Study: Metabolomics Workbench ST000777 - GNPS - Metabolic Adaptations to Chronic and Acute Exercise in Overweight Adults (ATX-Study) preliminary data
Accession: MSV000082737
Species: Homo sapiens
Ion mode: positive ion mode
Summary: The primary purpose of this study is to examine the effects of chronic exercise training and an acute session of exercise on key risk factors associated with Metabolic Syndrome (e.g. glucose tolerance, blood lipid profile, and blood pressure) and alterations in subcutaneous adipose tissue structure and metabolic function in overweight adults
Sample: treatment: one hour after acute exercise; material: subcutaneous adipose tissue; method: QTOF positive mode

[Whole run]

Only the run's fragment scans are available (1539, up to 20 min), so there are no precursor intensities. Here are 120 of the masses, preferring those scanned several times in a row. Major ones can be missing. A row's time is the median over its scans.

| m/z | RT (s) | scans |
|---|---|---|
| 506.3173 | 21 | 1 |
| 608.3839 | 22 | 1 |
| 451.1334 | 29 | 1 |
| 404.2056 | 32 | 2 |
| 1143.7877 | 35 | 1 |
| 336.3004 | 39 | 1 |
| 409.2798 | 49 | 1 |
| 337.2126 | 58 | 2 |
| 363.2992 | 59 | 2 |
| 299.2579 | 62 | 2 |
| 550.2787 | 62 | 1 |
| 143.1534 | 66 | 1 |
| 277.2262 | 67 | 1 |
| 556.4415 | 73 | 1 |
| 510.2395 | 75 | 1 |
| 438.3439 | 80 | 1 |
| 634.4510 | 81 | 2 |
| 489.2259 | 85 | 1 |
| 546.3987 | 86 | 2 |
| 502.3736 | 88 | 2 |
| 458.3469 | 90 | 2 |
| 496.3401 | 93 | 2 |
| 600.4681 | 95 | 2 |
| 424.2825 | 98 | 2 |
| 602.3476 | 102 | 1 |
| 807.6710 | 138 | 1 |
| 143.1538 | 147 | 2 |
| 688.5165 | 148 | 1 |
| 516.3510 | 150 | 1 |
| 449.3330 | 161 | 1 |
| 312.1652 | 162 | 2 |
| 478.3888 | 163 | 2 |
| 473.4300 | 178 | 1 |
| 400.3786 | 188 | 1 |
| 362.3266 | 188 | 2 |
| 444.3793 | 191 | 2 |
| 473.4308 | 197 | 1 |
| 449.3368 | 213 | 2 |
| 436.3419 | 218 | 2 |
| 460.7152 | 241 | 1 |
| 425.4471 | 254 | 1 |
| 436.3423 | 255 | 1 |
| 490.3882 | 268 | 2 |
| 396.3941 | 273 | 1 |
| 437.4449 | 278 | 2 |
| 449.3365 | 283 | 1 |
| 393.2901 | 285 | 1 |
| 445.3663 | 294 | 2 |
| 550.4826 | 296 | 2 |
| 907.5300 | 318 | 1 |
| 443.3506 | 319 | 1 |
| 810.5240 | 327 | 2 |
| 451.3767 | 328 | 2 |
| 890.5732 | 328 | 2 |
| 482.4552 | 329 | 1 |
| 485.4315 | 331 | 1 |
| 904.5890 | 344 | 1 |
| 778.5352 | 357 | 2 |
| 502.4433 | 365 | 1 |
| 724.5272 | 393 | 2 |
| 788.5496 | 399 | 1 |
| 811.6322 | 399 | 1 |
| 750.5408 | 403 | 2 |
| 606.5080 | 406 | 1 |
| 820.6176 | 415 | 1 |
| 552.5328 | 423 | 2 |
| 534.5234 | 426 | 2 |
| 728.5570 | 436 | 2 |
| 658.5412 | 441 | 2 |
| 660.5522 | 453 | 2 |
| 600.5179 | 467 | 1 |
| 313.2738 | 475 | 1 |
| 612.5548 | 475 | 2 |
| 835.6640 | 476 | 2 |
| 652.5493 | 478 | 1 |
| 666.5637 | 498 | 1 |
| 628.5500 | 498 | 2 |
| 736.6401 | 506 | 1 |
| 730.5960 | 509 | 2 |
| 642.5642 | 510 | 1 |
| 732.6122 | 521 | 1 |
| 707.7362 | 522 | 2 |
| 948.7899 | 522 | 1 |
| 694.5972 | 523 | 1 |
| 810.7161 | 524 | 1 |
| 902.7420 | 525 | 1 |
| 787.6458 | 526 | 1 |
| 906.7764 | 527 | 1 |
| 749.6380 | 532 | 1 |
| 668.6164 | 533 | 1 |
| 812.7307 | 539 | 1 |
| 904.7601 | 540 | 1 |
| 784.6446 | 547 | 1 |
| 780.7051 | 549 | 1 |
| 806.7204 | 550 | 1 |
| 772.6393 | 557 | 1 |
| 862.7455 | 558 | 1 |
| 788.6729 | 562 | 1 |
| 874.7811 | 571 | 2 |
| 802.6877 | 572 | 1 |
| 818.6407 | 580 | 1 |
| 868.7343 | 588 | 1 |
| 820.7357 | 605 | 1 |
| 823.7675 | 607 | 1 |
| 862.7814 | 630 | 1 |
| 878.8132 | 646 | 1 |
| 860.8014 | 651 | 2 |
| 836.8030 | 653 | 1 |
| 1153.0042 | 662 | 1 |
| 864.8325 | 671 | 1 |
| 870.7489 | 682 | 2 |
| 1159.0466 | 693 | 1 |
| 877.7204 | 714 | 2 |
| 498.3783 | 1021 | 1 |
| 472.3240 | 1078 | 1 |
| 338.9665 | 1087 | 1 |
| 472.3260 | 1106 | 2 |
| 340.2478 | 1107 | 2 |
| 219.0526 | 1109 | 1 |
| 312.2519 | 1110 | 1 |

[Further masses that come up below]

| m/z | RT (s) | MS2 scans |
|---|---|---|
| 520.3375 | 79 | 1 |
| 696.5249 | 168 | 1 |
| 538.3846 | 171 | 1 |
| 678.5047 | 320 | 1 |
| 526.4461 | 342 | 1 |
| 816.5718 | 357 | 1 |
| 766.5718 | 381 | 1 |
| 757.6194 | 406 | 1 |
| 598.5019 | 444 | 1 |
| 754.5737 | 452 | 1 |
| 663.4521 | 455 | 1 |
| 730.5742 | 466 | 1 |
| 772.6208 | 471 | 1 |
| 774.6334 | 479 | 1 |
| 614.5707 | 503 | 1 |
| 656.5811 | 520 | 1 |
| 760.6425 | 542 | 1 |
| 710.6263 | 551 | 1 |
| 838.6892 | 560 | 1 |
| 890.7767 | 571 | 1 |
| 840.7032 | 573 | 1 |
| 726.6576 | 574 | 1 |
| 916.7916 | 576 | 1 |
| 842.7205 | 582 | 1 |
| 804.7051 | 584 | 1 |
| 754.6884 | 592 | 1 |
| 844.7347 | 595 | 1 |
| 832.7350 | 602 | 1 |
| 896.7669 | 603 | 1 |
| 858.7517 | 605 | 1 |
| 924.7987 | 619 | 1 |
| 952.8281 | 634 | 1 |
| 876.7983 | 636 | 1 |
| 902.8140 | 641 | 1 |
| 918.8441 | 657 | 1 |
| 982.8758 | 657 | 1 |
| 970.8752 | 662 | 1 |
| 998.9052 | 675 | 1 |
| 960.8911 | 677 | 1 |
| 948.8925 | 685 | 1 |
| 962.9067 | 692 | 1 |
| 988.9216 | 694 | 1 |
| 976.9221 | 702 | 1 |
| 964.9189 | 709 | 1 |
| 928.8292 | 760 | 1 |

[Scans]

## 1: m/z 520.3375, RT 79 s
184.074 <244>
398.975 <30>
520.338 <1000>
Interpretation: Tentatively the lipid LPC 18:2 (C26H50NO7P, [M+H]+). A better scan would help confirm this. (p = 0.53).
Assigned peaks:
- 520.338 C26H51NO7P+ precursor
- 184.074 C5H15NO4P+

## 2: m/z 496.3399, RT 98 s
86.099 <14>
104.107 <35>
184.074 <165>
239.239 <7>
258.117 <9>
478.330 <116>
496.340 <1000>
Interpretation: Fragments are those of a lysophosphatidylcholine. Mass fits LPC 16:0, C24H50NO7P, as [M+H]+. Branching and the place of the chain on the backbone are not determined.
Assigned peaks:
- 496.340 C24H51NO7P+ precursor
- 478.330 C24H49NO6P+ (H2O lost)
- 184.074 C5H15NO4P+
- 104.107 C5H14NO+

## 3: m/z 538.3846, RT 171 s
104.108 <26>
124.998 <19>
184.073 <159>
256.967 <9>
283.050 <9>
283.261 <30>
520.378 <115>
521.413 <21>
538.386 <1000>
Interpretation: Lipid: LPC 19:0 (C27H56NO7P, [M+H]+). The spectrum gives chain length, not branching or attachment site.
Assigned peaks:
- 538.386 C27H57NO7P+ precursor
- 520.378 C27H55NO6P+ (H2O lost)
- 184.073 C5H15NO4P+

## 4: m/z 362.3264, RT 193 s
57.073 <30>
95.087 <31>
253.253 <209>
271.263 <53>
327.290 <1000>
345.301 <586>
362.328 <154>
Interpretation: Probably MG 17:0, C20H40O4, as [M+NH4]+. (p = 0.83).
Assigned peaks:
- 362.328 C20H44NO4+ precursor
- 345.301 C20H41O4+ (NH3 lost)
- 327.290 C20H39O3+ (H2O + NH3 lost)
- 271.263 C17H35O2+ (C3H9NO2 lost)
- 253.253 C17H33O+

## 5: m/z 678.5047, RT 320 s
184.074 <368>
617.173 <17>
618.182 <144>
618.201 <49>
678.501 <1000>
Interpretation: Level 3: PC 28:0 | C36H72NO8P | [M+H]+. Only the total of carbons and double bonds is known.
Assigned peaks:
- 678.501 C36H73NO8P+ precursor
- 184.074 C5H15NO4P+

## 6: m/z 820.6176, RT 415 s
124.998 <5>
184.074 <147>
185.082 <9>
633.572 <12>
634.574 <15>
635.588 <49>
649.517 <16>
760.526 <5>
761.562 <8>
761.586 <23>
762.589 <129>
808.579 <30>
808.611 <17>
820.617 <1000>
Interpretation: Level 3: PC O-40:6 | C48H86NO7P | [M+H]+. Only the total of carbons and double bonds is known.
Assigned peaks:
- 820.617 C48H87NO7P+ precursor
- 762.589 C46H83O6P+•
- 761.586 C46H82O6P+ (C2H5NO lost)
- 649.517 C36H74O7P+
- 634.574 C40H76NO4+
- 184.074 C5H15NO4P+

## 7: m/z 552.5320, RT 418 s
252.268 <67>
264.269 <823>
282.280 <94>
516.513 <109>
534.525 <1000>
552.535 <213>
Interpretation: The fragments point to ceramide: Cer 18:1;O2/17:0, C35H69NO3, [M+H]+. Double-bond positions are not determined.
Assigned peaks:
- 552.535 C35H70NO3+ precursor
- 534.525 C35H68NO2+ (H2O lost)
- 516.513 C35H66NO+ (2 H2O lost)
- 282.280 C18H36NO+
- 264.269 C18H34N+
- 252.268 C17H34N+

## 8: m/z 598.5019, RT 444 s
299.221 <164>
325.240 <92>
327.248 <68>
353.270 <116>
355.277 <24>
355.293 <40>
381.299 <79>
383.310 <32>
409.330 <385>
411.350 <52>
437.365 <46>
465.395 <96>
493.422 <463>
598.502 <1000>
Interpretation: Lipid: TG 32:1 (C35H64O6, [M+NH4]+). Sum composition; the individual chains are not resolved.
Assigned peaks:
- 598.502 C35H68NO6+ precursor
- 465.395 C29H53O4+
- 409.330 C25H45O4+
- 381.299 C23H41O4+
- 353.270 C21H37O4+
- 325.240 C22H31NO+•
- 299.221 C17H31O4+

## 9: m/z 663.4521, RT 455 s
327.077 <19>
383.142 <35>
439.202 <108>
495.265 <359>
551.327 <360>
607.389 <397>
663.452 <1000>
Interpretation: Neutral formula C42H63O4P ([M+H]+); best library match Tris(2,4-di-tert-butylphenyl)phosphate, SMILES CC(C)(C)c1ccc(OP(=O)(Oc2ccc(C(C)(C)C)cc2C(C)(C)C)Oc2ccc(C(C)(C)C)cc2C(C)(C)C)c(C(C)(C)C)c1.
Assigned peaks:
- 663.452 C42H64O4P+ precursor
- 607.389 C38H56O4P+ (C4H8 lost)
- 551.327 C34H48O4P+
- 495.265 C30H40O4P+
- 439.202 C26H32O4P+
- 383.142 C22H24O4P+

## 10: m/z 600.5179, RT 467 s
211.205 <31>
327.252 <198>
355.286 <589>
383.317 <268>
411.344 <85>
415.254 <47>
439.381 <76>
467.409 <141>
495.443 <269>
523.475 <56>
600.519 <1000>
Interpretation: triacylglycerol; TG 32:0; C35H66O6; [M+NH4]+. Only the total of carbons and double bonds is known.
Assigned peaks:
- 600.519 C35H70NO6+ precursor
- 495.443 C31H59O4+
- 467.409 C29H55O4+
- 383.317 C23H43O4+
- 327.252 C19H35O4+
- 211.205 C14H27O+

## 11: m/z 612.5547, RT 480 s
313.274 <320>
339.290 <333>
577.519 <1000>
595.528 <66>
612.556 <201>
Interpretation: [M+NH4]+ of DG 16:0_18:1, C37H70O5 (rule-based lipid annotation).
Assigned peaks:
- 612.556 C37H74NO5+ precursor
- 595.528 C37H71O5+ (NH3 lost)
- 577.519 C37H69O4+ (H2O + NH3 lost)
- 339.290 C21H39O3+
- 313.274 C19H37O3+

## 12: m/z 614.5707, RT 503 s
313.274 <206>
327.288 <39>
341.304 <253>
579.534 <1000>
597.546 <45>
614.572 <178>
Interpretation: The fragments point to diacylglycerol: DG 16:0_18:0, C37H72O5, [M+NH4]+. The spectrum gives chain length, not branching or attachment site.
Assigned peaks:
- 614.572 C37H76NO5+ precursor
- 597.546 C37H73O5+ (NH3 lost)
- 579.534 C37H71O4+ (H2O + NH3 lost)
- 341.304 C21H41O3+
- 313.274 C19H37O3+

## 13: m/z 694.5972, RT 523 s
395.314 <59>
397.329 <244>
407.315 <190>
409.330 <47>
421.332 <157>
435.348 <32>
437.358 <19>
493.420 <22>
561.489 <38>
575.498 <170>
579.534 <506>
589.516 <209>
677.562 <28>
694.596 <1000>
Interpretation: [M+NH4]+ of TG 39:2, C42H76O6 (rule-based lipid annotation).
Assigned peaks:
- 694.596 C42H80NO6+ precursor
- 579.534 C37H71O4+
- 561.489 C36H65O4+
- 435.348 C27H47O4+
- 421.332 C26H45O4+
- 409.330 C25H45O4+
- 407.315 C25H43O4+
- 397.329 C24H45O4+
- 395.314 C24H43O4+

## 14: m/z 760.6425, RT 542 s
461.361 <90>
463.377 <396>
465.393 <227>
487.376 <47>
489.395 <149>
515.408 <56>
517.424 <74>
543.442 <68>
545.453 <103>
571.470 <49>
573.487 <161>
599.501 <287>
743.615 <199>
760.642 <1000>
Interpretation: Lipid: TG 44:4 (C47H82O6, [M+NH4]+).
Assigned peaks:
- 760.642 C47H86NO6+ precursor
- 743.615 C47H83O6+ (NH3 lost)
- 599.501 C39H67O4+
- 573.487 C37H65O4+
- 571.470 C37H63O4+
- 543.442 C35H59O4+
- 517.424 C33H57O4+
- 515.408 C33H55O4+
- 489.395 C31H53O4+
- 465.393 C29H53O4+
- 463.377 C29H51O4+
- 461.361 C29H49O4+

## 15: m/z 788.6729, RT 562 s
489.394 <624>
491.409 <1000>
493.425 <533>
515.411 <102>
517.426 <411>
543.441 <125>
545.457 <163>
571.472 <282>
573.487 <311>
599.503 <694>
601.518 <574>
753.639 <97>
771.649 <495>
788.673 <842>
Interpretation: Lipid: TG 46:4 (C49H86O6, [M+NH4]+). Sum composition; the individual chains are not resolved.
Assigned peaks:
- 788.673 C49H90NO6+ precursor
- 771.649 C49H87O6+ (NH3 lost)
- 753.639 C49H85O5+ (H2O + NH3 lost)
- 601.518 C39H69O4+
- 599.503 C39H67O4+
- 573.487 C37H65O4+
- 571.472 C37H63O4+
- 545.457 C35H61O4+
- 543.441 C35H59O4+
- 517.426 C33H57O4+
- 515.411 C33H55O4+
- 493.425 C31H57O4+
- 491.409 C31H55O4+
- 489.394 C31H53O4+

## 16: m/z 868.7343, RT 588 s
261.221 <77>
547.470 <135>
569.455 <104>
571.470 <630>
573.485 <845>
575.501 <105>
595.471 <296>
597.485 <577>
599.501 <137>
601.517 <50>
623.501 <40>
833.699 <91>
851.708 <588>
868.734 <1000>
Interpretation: Lipid: TG 52:6 (C55H94O6, [M+NH4]+).
Assigned peaks:
- 868.734 C55H98NO6+ precursor
- 851.708 C55H95O6+ (NH3 lost)
- 833.699 C55H93O5+ (H2O + NH3 lost)
- 623.501 C41H67O4+
- 601.517 C39H69O4+
- 599.501 C39H67O4+
- 597.485 C39H65O4+
- 595.471 C39H63O4+
- 575.501 C37H67O4+
- 571.470 C37H63O4+
- 569.455 C37H61O4+
- 547.470 C35H63O4+
- 261.221 C18H29O+

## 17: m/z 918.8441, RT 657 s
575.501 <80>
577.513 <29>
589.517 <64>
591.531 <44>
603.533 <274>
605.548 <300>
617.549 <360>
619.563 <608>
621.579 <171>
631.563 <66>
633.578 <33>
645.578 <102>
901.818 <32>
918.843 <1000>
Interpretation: Level 3: TG 55:2 | C58H108O6 | [M+NH4]+. Only the total of carbons and double bonds is known.
Assigned peaks:
- 918.843 C58H112NO6+ precursor
- 901.818 C58H109O6+ (NH3 lost)
- 631.563 C41H75O4+
- 619.563 C40H75O4+
- 617.549 C40H73O4+
- 605.548 C39H73O4+
- 603.533 C39H71O4+
- 589.517 C38H69O4+
- 575.501 C37H67O4+

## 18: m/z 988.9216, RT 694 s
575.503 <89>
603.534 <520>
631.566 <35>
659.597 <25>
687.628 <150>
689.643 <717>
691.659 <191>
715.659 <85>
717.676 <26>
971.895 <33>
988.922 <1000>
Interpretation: triacylglycerol; TG 60:2; C63H118O6; [M+NH4]+.
Assigned peaks:
- 988.922 C63H122NO6+ precursor
- 715.659 C47H87O4+
- 691.659 C45H87O4+
- 689.643 C45H85O4+
- 687.628 C45H83O4+
- 631.566 C41H75O4+
- 603.534 C39H71O4+
- 575.503 C37H67O4+

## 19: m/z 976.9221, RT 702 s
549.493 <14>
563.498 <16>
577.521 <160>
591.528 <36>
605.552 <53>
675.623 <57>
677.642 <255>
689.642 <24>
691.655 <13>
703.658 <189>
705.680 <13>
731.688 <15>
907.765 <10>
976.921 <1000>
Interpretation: Level 3: TG 59:1 | C62H118O6 | [M+NH4]+.
Assigned peaks:
- 976.921 C62H122NO6+ precursor
- 731.688 C48H91O4+
- 703.658 C46H87O4+
- 689.642 C45H85O4+
- 677.642 C44H85O4+
- 605.552 C39H73O4+
- 577.521 C37H69O4+

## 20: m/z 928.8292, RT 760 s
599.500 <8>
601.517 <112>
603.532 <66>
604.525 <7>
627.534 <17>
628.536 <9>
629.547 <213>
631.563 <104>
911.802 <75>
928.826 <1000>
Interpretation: triacylglycerol; TG 56:4; C59H106O6; [M+NH4]+. Sum composition; the individual chains are not resolved.
Assigned peaks:
- 928.826 C59H110NO6+ precursor
- 911.802 C59H107O6+ (NH3 lost)
- 631.563 C41H75O4+
- 629.547 C41H73O4+
- 627.534 C41H71O4+
- 603.532 C39H71O4+
- 601.517 C39H69O4+

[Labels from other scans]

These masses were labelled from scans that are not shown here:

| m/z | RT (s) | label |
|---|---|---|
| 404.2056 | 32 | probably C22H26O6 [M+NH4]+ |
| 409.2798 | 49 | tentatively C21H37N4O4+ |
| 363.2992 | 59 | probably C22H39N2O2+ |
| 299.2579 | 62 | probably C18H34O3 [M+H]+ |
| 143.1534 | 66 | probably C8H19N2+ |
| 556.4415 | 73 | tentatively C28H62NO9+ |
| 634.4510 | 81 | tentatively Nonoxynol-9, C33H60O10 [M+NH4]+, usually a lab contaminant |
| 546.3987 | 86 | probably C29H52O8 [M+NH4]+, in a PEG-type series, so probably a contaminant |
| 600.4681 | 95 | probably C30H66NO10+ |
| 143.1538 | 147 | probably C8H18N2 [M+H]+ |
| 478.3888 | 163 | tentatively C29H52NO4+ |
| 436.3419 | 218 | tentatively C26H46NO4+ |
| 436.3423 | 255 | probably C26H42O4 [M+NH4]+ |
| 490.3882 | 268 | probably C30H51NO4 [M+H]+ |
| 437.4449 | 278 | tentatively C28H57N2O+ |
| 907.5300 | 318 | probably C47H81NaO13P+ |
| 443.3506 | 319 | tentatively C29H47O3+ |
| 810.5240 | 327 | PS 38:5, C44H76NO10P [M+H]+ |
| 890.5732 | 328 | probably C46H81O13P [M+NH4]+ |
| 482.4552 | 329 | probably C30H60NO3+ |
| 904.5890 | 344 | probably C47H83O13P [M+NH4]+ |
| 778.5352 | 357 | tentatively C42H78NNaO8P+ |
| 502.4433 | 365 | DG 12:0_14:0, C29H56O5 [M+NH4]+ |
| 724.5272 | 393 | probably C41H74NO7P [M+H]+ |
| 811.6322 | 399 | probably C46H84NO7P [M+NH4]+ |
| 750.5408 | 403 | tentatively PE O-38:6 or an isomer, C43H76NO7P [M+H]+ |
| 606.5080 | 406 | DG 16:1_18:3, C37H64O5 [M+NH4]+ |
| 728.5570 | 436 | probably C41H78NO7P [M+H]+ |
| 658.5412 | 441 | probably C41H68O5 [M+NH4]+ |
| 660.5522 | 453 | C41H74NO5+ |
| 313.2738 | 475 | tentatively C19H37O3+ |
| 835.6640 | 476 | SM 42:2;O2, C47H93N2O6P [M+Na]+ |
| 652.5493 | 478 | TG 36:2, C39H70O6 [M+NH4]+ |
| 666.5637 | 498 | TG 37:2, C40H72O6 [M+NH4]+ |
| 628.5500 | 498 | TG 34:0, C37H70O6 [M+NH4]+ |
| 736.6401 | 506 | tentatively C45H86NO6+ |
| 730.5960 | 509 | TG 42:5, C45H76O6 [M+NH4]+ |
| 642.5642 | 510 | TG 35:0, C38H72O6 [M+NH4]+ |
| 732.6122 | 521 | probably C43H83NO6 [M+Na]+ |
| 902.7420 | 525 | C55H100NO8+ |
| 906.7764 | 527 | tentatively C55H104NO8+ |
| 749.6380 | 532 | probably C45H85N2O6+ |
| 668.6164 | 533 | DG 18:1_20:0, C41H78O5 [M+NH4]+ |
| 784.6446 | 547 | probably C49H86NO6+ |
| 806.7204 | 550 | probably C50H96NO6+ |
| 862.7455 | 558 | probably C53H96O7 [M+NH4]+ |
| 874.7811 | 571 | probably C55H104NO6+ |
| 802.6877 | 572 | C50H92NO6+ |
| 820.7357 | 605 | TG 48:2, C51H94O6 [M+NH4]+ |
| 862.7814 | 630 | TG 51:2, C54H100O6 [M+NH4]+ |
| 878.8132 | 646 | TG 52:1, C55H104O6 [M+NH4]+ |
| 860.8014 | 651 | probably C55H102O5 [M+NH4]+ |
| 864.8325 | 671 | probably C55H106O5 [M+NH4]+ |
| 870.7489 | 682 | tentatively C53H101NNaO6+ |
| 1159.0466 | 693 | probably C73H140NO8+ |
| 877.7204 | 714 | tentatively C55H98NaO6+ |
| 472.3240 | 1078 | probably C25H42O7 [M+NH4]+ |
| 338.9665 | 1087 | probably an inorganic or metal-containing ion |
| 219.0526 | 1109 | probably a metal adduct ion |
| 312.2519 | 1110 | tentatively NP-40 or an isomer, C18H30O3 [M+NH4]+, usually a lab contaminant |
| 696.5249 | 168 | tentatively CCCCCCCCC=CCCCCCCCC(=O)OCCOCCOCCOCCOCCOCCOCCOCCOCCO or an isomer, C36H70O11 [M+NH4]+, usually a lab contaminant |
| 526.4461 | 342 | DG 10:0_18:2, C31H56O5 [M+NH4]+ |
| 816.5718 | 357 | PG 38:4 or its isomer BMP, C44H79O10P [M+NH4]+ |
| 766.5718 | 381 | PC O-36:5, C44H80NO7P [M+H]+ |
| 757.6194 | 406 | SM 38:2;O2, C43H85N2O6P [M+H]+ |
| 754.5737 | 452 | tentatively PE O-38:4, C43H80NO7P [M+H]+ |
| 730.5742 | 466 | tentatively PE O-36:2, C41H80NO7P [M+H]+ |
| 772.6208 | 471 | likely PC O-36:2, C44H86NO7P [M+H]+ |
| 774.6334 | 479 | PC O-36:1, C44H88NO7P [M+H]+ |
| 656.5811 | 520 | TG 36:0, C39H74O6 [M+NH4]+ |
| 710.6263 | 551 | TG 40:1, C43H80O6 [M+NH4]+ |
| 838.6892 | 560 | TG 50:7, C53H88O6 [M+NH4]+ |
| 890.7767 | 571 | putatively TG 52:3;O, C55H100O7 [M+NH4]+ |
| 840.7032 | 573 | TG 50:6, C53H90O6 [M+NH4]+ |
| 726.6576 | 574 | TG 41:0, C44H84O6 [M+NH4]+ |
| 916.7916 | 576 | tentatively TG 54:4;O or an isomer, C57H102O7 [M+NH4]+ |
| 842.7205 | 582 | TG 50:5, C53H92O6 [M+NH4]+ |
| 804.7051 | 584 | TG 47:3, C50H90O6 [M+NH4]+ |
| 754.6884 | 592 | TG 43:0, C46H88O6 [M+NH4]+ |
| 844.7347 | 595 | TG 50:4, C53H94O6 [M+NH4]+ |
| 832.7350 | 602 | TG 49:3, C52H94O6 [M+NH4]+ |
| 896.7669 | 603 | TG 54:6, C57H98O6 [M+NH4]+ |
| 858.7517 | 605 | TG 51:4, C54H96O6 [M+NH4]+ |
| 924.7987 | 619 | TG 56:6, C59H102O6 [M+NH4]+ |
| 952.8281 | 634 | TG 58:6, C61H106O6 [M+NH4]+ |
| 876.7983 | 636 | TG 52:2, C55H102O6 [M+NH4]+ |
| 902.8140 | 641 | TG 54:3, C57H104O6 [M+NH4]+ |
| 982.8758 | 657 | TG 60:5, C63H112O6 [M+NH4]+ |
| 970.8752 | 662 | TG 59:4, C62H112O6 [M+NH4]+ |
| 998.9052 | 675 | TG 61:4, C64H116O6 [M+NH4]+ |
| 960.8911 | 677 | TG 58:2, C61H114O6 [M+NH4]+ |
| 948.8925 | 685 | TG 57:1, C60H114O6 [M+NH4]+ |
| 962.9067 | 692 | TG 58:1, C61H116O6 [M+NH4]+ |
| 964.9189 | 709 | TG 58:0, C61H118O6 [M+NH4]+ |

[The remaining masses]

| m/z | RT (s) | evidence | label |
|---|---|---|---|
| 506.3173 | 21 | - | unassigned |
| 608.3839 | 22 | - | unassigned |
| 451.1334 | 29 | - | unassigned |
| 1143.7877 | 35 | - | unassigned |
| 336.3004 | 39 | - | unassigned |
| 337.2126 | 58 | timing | probably [M+K]+ of the molecule that gives 299.2579 (C18H34O3) |
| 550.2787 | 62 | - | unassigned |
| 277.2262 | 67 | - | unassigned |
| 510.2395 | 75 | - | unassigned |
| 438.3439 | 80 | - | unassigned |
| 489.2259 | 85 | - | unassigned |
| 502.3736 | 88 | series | probably a PEG-type polymer or detergent, in a series with steps of C2H4O |
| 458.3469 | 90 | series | probably a PEG-type polymer or detergent, in a series with steps of C2H4O |
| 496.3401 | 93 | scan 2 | LPC 16:0, C24H50NO7P [M+H]+ |
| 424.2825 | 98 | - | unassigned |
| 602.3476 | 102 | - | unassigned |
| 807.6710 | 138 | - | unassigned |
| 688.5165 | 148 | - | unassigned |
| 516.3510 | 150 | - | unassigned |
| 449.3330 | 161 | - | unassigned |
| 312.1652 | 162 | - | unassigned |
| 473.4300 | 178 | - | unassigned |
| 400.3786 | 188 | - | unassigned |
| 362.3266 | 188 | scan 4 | likely MG 17:0, C20H40O4 [M+NH4]+ |
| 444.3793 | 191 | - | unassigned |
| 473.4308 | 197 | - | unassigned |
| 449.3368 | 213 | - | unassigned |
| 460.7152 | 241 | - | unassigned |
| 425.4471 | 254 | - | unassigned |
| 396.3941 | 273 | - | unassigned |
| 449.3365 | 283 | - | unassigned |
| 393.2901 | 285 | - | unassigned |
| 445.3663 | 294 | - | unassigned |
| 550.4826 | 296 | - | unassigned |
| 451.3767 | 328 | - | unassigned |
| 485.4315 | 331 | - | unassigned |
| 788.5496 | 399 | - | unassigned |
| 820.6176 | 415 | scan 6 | PC O-40:6, C48H86NO7P [M+H]+ |
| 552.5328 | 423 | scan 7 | Cer 18:1;O2/17:0, C35H69NO3 [M+H]+ |
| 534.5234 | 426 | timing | probably [M+H-H2O]+ of the molecule that gives 552.5328 (Cer 18:1;O2/17:0) |
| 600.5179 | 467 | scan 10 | TG 32:0, C35H66O6 [M+NH4]+ |
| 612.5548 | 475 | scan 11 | DG 16:0_18:1, C37H70O5 [M+NH4]+ |
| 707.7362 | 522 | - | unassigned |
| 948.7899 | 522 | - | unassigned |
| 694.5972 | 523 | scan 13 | TG 39:2, C42H76O6 [M+NH4]+ |
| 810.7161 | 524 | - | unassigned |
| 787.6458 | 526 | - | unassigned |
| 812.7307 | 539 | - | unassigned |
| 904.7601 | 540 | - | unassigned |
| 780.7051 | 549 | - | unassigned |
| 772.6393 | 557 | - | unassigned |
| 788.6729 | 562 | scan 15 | TG 46:4, C49H86O6 [M+NH4]+ |
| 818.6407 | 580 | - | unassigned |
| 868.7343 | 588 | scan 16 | TG 52:6, C55H94O6 [M+NH4]+ |
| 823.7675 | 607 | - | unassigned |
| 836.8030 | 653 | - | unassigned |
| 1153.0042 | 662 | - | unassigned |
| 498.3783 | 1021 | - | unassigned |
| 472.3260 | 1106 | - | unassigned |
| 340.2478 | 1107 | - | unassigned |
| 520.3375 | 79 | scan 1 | tentatively LPC 18:2, C26H50NO7P [M+H]+ |
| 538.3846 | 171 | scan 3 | LPC 19:0, C27H56NO7P [M+H]+ |
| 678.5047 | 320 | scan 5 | PC 28:0, C36H72NO8P [M+H]+ |
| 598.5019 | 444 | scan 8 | TG 32:1, C35H64O6 [M+NH4]+ |
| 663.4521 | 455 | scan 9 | putatively Tris(2,4-di-tert-butylphenyl)phosphate, C42H63O4P [M+H]+, usually a lab contaminant |
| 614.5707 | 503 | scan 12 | DG 16:0_18:0, C37H72O5 [M+NH4]+ |
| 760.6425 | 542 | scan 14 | TG 44:4, C47H82O6 [M+NH4]+ |
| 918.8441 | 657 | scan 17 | TG 55:2, C58H108O6 [M+NH4]+ |
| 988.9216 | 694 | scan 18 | TG 60:2, C63H118O6 [M+NH4]+ |
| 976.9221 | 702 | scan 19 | TG 59:1, C62H118O6 [M+NH4]+ |
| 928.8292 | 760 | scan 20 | TG 56:4, C59H106O6 [M+NH4]+ |

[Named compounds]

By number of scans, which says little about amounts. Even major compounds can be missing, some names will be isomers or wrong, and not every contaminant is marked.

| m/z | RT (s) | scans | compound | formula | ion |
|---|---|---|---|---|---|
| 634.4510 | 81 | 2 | tentatively Nonoxynol-9, usually a lab contaminant | C33H60O10 | [M+NH4]+ |
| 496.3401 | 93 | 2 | LPC 16:0 | C24H50NO7P | [M+H]+ |
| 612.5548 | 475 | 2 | DG 16:0_18:1 | C37H70O5 | [M+NH4]+ |
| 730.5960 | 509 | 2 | TG 42:5 | C45H76O6 | [M+NH4]+ |
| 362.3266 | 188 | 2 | likely MG 17:0 | C20H40O4 | [M+NH4]+ |
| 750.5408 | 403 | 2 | tentatively PE O-38:6 or an isomer | C43H76NO7P | [M+H]+ |
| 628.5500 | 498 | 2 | TG 34:0 | C37H70O6 | [M+NH4]+ |
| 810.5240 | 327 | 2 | PS 38:5 | C44H76NO10P | [M+H]+ |
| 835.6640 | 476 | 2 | SM 42:2;O2 | C47H93N2O6P | [M+Na]+ |
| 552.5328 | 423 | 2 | Cer 18:1;O2/17:0 | C35H69NO3 | [M+H]+ |
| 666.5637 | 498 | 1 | TG 37:2 | C40H72O6 | [M+NH4]+ |
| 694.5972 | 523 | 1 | TG 39:2 | C42H76O6 | [M+NH4]+ |
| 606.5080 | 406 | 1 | DG 16:1_18:3 | C37H64O5 | [M+NH4]+ |
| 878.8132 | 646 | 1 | TG 52:1 | C55H104O6 | [M+NH4]+ |
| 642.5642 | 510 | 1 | TG 35:0 | C38H72O6 | [M+NH4]+ |
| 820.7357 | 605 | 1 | TG 48:2 | C51H94O6 | [M+NH4]+ |
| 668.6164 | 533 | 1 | DG 18:1_20:0 | C41H78O5 | [M+NH4]+ |
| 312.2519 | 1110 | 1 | tentatively NP-40 or an isomer, usually a lab contaminant | C18H30O3 | [M+NH4]+ |
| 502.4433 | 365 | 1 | DG 12:0_14:0 | C29H56O5 | [M+NH4]+ |
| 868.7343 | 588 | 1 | TG 52:6 | C55H94O6 | [M+NH4]+ |
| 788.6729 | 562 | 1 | TG 46:4 | C49H86O6 | [M+NH4]+ |
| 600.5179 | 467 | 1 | TG 32:0 | C35H66O6 | [M+NH4]+ |
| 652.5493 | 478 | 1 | TG 36:2 | C39H70O6 | [M+NH4]+ |
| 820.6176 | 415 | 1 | PC O-40:6 | C48H86NO7P | [M+H]+ |
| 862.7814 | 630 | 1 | TG 51:2 | C54H100O6 | [M+NH4]+ |
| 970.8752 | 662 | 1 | TG 59:4 | C62H112O6 | [M+NH4]+ |
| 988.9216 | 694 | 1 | TG 60:2 | C63H118O6 | [M+NH4]+ |
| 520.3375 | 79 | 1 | tentatively LPC 18:2 | C26H50NO7P | [M+H]+ |
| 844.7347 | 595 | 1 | TG 50:4 | C53H94O6 | [M+NH4]+ |
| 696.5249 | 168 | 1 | tentatively CCCCCCCCC=CCCCCCCCC(=O)OCCOCCOCCOCCOCCOCCOCCOCCOCCO or an isomer, usually a lab contaminant | C36H70O11 | [M+NH4]+ |
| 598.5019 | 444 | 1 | TG 32:1 | C35H64O6 | [M+NH4]+ |
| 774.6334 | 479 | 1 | PC O-36:1 | C44H88NO7P | [M+H]+ |
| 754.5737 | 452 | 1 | tentatively PE O-38:4 | C43H80NO7P | [M+H]+ |
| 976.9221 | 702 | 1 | TG 59:1 | C62H118O6 | [M+NH4]+ |
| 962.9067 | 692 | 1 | TG 58:1 | C61H116O6 | [M+NH4]+ |
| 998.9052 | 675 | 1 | TG 61:4 | C64H116O6 | [M+NH4]+ |
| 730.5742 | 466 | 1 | tentatively PE O-36:2 | C41H80NO7P | [M+H]+ |
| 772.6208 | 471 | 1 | likely PC O-36:2 | C44H86NO7P | [M+H]+ |
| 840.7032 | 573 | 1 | TG 50:6 | C53H90O6 | [M+NH4]+ |
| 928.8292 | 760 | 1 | TG 56:4 | C59H106O6 | [M+NH4]+ |
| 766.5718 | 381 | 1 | PC O-36:5 | C44H80NO7P | [M+H]+ |
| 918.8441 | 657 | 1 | TG 55:2 | C58H108O6 | [M+NH4]+ |
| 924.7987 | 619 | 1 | TG 56:6 | C59H102O6 | [M+NH4]+ |
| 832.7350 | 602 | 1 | TG 49:3 | C52H94O6 | [M+NH4]+ |
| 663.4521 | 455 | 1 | putatively Tris(2,4-di-tert-butylphenyl)phosphate, usually a lab contaminant | C42H63O4P | [M+H]+ |
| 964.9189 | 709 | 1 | TG 58:0 | C61H118O6 | [M+NH4]+ |
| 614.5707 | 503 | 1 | DG 16:0_18:0 | C37H72O5 | [M+NH4]+ |
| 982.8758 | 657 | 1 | TG 60:5 | C63H112O6 | [M+NH4]+ |
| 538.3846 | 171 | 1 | LPC 19:0 | C27H56NO7P | [M+H]+ |
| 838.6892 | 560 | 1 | TG 50:7 | C53H88O6 | [M+NH4]+ |
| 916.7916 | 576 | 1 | tentatively TG 54:4;O or an isomer | C57H102O7 | [M+NH4]+ |
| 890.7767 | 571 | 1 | putatively TG 52:3;O | C55H100O7 | [M+NH4]+ |
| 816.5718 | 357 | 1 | PG 38:4 or its isomer BMP | C44H79O10P | [M+NH4]+ |
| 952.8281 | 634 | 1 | TG 58:6 | C61H106O6 | [M+NH4]+ |
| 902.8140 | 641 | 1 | TG 54:3 | C57H104O6 | [M+NH4]+ |
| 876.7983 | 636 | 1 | TG 52:2 | C55H102O6 | [M+NH4]+ |
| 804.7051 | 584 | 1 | TG 47:3 | C50H90O6 | [M+NH4]+ |
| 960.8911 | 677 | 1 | TG 58:2 | C61H114O6 | [M+NH4]+ |
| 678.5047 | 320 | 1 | PC 28:0 | C36H72NO8P | [M+H]+ |
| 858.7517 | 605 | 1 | TG 51:4 | C54H96O6 | [M+NH4]+ |
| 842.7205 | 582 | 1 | TG 50:5 | C53H92O6 | [M+NH4]+ |
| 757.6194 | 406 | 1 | SM 38:2;O2 | C43H85N2O6P | [M+H]+ |
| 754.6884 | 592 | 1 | TG 43:0 | C46H88O6 | [M+NH4]+ |
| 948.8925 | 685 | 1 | TG 57:1 | C60H114O6 | [M+NH4]+ |
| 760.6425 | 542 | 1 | TG 44:4 | C47H82O6 | [M+NH4]+ |
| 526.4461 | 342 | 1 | DG 10:0_18:2 | C31H56O5 | [M+NH4]+ |
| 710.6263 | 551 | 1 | TG 40:1 | C43H80O6 | [M+NH4]+ |
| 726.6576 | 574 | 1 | TG 41:0 | C44H84O6 | [M+NH4]+ |
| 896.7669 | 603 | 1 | TG 54:6 | C57H98O6 | [M+NH4]+ |
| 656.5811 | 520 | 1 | TG 36:0 | C39H74O6 | [M+NH4]+ |